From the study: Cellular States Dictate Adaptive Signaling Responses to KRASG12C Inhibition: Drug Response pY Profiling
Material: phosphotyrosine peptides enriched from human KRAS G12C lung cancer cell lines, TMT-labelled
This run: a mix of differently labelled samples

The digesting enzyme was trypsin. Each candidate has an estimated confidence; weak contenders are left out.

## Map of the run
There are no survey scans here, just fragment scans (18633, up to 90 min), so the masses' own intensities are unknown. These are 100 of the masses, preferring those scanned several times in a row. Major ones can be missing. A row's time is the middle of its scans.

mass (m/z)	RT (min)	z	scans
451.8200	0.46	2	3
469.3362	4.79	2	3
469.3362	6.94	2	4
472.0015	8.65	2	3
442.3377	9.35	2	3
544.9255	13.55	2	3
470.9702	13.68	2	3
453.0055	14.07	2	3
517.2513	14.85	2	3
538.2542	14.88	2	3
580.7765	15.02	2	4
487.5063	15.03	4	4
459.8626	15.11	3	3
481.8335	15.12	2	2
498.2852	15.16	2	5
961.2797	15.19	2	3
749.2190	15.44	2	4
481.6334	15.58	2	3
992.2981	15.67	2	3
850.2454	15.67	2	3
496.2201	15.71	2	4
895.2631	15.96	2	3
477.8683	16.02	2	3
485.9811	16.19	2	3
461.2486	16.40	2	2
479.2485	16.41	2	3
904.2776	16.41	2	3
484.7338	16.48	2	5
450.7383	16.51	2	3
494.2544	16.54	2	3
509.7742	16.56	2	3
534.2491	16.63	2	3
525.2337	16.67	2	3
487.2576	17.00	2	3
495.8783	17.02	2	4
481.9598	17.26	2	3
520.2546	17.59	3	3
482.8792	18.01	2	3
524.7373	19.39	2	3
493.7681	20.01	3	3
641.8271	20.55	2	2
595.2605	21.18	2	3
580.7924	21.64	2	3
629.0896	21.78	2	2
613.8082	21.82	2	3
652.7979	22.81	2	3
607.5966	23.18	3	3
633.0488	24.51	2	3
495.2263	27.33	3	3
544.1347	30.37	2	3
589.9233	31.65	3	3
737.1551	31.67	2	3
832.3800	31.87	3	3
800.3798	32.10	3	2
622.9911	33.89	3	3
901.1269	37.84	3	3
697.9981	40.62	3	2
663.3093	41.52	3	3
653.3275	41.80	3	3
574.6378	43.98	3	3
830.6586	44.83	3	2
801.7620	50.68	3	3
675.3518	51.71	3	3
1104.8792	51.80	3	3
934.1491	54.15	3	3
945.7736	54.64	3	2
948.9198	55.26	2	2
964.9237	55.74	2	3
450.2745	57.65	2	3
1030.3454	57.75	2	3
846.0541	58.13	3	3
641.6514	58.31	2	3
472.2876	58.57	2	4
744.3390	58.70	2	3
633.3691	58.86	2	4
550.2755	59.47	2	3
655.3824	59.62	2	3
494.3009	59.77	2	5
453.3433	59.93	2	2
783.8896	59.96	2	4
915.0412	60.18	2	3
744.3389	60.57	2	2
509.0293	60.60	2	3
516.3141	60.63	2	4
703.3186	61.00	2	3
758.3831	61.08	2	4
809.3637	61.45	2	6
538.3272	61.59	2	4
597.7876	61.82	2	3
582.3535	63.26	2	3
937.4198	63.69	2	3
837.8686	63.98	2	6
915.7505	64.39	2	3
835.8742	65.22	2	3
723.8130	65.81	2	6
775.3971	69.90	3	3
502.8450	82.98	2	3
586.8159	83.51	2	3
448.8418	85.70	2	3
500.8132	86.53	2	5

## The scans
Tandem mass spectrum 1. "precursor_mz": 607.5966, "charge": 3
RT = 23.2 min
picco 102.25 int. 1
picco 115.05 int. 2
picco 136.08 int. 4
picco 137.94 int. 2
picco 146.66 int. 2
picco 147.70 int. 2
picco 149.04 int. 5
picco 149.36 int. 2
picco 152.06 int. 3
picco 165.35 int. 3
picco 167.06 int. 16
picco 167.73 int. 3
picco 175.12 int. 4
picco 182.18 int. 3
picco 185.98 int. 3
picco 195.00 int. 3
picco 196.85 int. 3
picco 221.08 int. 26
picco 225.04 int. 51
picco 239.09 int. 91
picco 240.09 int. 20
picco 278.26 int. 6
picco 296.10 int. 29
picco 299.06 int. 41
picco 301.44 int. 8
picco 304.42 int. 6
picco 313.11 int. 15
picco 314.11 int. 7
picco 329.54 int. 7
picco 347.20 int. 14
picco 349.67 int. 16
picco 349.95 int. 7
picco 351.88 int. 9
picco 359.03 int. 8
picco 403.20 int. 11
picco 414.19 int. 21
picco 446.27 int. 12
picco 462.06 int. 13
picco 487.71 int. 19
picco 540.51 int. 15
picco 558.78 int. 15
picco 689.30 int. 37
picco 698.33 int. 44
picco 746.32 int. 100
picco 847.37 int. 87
Ions assigned: [(175.12, "y1"), (347.20, "y3"), (446.27, "y4"), (689.30, "y5"), (746.32, "y6"), (847.37, "y7"), (698.33, "b4"), (349.67, "b4++"), (414.19, "b5++"), (487.71, "b6++"), (136.08, "imm. Y")]
ID: (tmt)-HTDDEM(ox)TGY(ph)VATR (confident)

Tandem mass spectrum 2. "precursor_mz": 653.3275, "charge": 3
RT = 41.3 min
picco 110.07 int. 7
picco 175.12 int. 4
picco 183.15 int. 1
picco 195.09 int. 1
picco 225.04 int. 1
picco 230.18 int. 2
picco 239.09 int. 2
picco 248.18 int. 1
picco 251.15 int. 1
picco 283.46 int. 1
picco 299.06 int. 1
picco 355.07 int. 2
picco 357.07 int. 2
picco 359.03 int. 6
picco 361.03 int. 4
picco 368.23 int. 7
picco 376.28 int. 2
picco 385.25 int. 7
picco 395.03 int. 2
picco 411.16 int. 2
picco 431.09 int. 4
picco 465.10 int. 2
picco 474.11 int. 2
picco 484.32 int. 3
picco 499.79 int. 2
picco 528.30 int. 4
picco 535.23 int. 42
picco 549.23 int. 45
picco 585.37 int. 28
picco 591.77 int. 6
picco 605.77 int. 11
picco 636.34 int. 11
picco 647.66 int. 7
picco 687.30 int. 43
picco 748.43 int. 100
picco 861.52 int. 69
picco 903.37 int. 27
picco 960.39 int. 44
Ions assigned: [(175.12, "y1"), (385.25, "y3"), (484.32, "y4"), (585.37, "y5"), (748.43, "y6"), (861.52, "y7"), (499.79, "y8++"), (528.30, "y9++"), (636.34, "y11++"), (687.30, "b3"), (903.37, "b5"), (960.39, "b6"), (549.23, "b7++"), (605.77, "b8++"), (368.23, "y3-NH3"), (647.66, "precursor-NH3+++"), (195.09, "int. GH"), (251.15, "int. HL"), (411.16, "int. SEGH"), (110.07, "imm. H")]
ID: (tmt)-Y(ph)VDSEGHLYTVPIR (confident)

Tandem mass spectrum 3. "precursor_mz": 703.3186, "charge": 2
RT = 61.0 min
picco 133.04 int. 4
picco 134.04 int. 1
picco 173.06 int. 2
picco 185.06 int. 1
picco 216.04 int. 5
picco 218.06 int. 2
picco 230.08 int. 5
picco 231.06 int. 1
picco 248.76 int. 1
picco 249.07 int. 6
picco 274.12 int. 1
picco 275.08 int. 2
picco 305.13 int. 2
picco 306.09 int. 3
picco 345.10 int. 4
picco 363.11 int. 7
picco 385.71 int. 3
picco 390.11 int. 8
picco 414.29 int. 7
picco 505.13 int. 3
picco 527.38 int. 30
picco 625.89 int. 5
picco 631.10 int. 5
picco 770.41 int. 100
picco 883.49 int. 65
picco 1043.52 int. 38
Ions assigned: [(134.04, "y1"), (249.07, "y2"), (306.09, "y3"), (363.11, "y4"), (414.29, "b2"), (527.38, "b3"), (770.41, "b4"), (883.49, "b5"), (1043.52, "b6"), (231.06, "y2-H2O"), (345.10, "y4-H2O"), (505.13, "y5-H2O"), (173.06, "int. GD"), (218.06, "int. C(cam)G"), (230.08, "int. GGD"), (274.12, "int. LC(cam)"), (275.08, "int. C(cam)GG"), (390.11, "int. C(cam)GGD"), (133.04, "imm. C(cam)"), (216.04, "imm. Y(ph)")]
ID: (tmt)-ALLY(ph)LC(cam)GGDD (confident)

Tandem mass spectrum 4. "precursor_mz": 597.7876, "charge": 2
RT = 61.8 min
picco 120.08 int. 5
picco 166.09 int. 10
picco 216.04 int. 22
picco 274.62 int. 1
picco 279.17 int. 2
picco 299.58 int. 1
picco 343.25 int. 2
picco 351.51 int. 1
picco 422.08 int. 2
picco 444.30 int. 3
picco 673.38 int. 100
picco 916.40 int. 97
Ions assigned: [(166.09, "y1"), (279.17, "y2"), (343.25, "b1"), (444.30, "b2"), (673.38, "b4"), (916.40, "b5"), (120.08, "imm. F"), (216.04, "imm. Y(ph)")]
ID: (tmt)-ITNDY(ph)IF (confident)

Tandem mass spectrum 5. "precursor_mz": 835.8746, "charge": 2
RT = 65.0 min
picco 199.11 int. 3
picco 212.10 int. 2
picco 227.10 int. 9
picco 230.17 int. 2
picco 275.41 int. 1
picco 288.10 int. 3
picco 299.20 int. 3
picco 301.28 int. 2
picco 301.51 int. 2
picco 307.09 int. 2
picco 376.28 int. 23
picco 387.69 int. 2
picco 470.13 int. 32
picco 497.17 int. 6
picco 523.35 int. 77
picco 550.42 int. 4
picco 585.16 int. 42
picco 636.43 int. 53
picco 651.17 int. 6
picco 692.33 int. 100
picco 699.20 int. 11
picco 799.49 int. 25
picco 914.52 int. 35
Ions assigned: [(376.28, "y1"), (523.35, "y2"), (636.43, "y3"), (799.49, "y4"), (914.52, "y5"), (692.33, "y8++"), (288.10, "b2"), (497.17, "b4-NH3"), (199.11, "int. PE-CO"), (212.10, "int. NP"), (227.10, "int. PE"), (470.13, "int. PEY(ph)"), (585.16, "int. PEY(ph)D"), (651.17, "int. EY(ph)DY"), (230.17, "cleaved tag")]
ID: (ac)-MNPEY(ph)DYLFK(tmt) (confident)

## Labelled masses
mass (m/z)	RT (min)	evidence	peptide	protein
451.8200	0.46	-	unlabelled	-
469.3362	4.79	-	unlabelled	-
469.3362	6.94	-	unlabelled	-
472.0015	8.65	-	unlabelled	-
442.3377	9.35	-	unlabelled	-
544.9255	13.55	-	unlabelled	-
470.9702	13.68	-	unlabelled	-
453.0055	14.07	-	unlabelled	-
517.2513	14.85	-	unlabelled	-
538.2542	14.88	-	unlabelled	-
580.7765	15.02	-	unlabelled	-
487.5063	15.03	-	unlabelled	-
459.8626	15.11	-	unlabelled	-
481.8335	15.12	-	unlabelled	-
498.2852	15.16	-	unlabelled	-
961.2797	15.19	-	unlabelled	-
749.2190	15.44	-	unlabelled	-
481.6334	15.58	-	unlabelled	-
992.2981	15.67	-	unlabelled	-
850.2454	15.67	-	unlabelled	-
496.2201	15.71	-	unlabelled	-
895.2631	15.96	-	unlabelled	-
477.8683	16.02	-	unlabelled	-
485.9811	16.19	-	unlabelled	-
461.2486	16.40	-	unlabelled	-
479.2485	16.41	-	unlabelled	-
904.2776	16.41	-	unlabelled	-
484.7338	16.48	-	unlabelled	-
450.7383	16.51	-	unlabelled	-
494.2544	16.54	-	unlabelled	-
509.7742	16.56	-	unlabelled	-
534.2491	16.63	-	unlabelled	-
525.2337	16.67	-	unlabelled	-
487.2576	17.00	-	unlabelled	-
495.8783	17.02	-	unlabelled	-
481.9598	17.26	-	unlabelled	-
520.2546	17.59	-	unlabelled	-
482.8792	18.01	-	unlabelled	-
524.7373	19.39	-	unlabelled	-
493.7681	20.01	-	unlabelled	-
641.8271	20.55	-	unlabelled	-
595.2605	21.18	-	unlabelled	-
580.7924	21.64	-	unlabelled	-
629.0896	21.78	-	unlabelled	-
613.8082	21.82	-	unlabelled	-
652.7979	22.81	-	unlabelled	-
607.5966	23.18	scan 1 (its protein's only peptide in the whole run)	(tmt)-HTDDEM(ox)TGY(ph)VATR	MAPK14 (rests on one peptide)
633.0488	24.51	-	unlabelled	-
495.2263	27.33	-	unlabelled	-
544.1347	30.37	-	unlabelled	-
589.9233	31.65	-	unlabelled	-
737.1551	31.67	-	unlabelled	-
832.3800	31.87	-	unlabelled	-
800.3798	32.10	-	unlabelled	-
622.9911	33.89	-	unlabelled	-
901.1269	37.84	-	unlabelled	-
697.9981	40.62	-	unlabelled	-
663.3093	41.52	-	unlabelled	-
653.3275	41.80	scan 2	(tmt)-Y(ph)VDSEGHLYTVPIR	CAV1
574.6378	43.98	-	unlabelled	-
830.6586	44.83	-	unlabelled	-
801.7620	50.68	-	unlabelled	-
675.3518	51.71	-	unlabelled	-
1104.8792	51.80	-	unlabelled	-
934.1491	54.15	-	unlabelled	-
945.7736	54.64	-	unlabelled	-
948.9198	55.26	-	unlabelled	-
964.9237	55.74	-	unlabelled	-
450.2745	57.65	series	likely an ethoxylated polymer, one of a series with steps of C2H4O	-
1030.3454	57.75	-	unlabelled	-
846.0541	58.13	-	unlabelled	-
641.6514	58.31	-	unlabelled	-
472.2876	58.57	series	likely an ethoxylated polymer, one of a series with steps of C2H4O	-
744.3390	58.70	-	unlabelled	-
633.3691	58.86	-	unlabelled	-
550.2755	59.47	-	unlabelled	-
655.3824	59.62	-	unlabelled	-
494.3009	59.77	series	likely an ethoxylated polymer, one of a series with steps of C2H4O	-
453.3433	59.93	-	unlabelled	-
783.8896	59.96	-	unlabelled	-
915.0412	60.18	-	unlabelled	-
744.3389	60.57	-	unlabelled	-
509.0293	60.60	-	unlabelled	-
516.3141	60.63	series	likely an ethoxylated polymer, one of a series with steps of C2H4O	-
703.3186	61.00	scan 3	(tmt)-ALLY(ph)LC(cam)GGDD	ANXA2 (or a close relative)
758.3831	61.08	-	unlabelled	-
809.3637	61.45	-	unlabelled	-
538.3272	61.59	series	likely an ethoxylated polymer, one of a series with steps of C2H4O	-
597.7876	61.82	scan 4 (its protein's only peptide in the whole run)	(tmt)-ITNDY(ph)IF	KCT2 (or a close relative) (rests on one peptide)
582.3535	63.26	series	likely an ethoxylated polymer, one of a series with steps of C2H4O	-
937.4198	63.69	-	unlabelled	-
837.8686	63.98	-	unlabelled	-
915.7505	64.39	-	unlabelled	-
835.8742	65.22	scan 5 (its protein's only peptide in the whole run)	(ac)-MNPEY(ph)DYLFK(tmt)	RAB1A (or a close relative) (rests on one peptide)
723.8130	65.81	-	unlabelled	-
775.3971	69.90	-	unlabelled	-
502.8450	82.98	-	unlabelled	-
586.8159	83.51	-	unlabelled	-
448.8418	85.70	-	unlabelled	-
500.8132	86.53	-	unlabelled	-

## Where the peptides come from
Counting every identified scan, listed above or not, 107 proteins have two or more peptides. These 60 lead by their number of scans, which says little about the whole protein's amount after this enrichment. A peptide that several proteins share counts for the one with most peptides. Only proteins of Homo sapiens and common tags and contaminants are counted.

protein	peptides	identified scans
Catenin delta-1 (CTNND1, O60716)	12	28
Tyrosine-protein phosphatase non-receptor type 11 (PTPN11, Q06124)	6	12
Plakophilin-4 (PKP4, Q99569)	7	10
Partitioning defective 3 homolog (PARD3, Q8TEW0)	6	10
SH2 domain-containing adapter protein B (SHB, Q15464)	6	10
Annexin A2 (ANXA2, P07355)	6	9
Flotillin-1 (FLOT1, O75955)	3	9
Cyclin-dependent kinase 1 (CDK1, P06493)	3	9
Neuroblast differentiation-associated protein AHNAK (AHNAK, Q09666)	6	8
GRB2-associated-binding protein 1 (GAB1, Q13480)	6	8
Ephrin type-A receptor 2 (EPHA2, P29317)	6	8
Phosphoprotein associated with glycosphingolipid-enriched microdomains 1 (PAG1, Q9NWQ8)	5	8
Pleckstrin homology domain-containing family A member 6 (PLEKHA6, Q9Y2H5)	4	8
Focal adhesion kinase 1 (PTK2, Q05397)	2	8
Hepatocyte growth factor receptor (MET, P08581)	2	8
G-protein coupled receptor family C group 5 member C (GPRC5C, Q9NQ84)	5	7
Tyrosine-protein kinase Lyn (LYN, P07948)	5	7
Protein kinase C delta type (PRKCD, Q05655)	4	7
Ephrin type-B receptor 4 (EPHB4, P54760)	4	7
Amyloid beta precursor like protein 2 (APLP2, Q06481)	2	7
Breast cancer anti-estrogen resistance protein 1 (BCAR1, P56945)	5	6
Tight junction protein 1 (TJP1, Q07157)	5	6
Kin of IRRE-like protein 1 (KIRREL1, Q96J84)	3	6
Discoidin, CUB and LCCL domain-containing protein 2 (DCBLD2, Q96PD2)	3	6
Tyrosine-protein phosphatase non-receptor type 6 (PTPN6, P29350)	2	6
Plectin (PLEC, Q15149)	5	5
Junction plakoglobin (JUP, P14923)	5	5
Afadin (AFDN, P55196)	4	5
Tyrosine-protein kinase Yes (YES1, P07947)	4	5
Erbin (ERBIN, Q96RT1)	4	5
Src substrate cortactin (CTTN, Q14247)	4	5
Plasma membrane calcium-transporting ATPase 1 (ATP2B1, P20020)	3	5
Caveolin-1 (CAV1, Q03135)	2	5
Amyloid-beta precursor protein (APP, P05067)	2	5
Macrophage-stimulating protein receptor (MST1R, Q04912)	2	5
Catenin beta-1 (CTNNB1, P35222)	2	5
Isoform B of Membrane cofactor protein (CD46, P15529-2) (or a close relative)	2	5
Plakophilin-2 (PKP2, Q99959)	3	4
Sickle tail protein homolog (KIAA1217, Q5T5P2)	3	4
Talin-1 (TLN1, Q9Y490)	3	4
Tyrosine-protein kinase Lck (LCK, P06239)	3	4
Lipolysis-stimulated lipoprotein receptor (LSR, Q86X29)	3	4
Anthrax toxin receptor 1 (ANTXR1, Q9H6X2) (or a close relative)	2	4
Syntenin-1 (SDCBP, O00560)	2	4
Transgelin-2 (TAGLN2, P37802)	2	4
Tight junction protein 2 (TJP2, Q9UDY2)	2	4
Paxillin (PXN, P49023)	2	4
Insulin-like growth factor 1 receptor (IGF1R, P08069)	2	4
Epidermal growth factor receptor (EGFR, P00533)	3	3
RNA-binding protein 14 (RBM14, Q96PK6)	3	3
Cofilin-1 (CFL1, P23528)	3	3
Receptor-type tyrosine-protein phosphatase alpha (PTPRA, P18433)	3	3
Rho GTPase-activating protein 32 (ARHGAP32, A7KAX9)	3	3
Disintegrin and metalloproteinase domain-containing protein 9 (ADAM9, Q13443)	3	3
Lipoma-preferred partner (LPP, Q93052)	3	3
Inactive tyrosine-protein kinase PRAG1 (PRAG1, Q86YV5)	3	3
Tubulin alpha-1B chain (TUBA1B, P68363) (or a close relative)	3	3
Dual specificity tyrosine-phosphorylation-regulated kinase 1A (DYRK1A, Q13627)	3	3
Partitioning defective 3 homolog B (PARD3B, Q8TEW8)	3	3
Syndecan-4 (SDC4, P31431)	2	3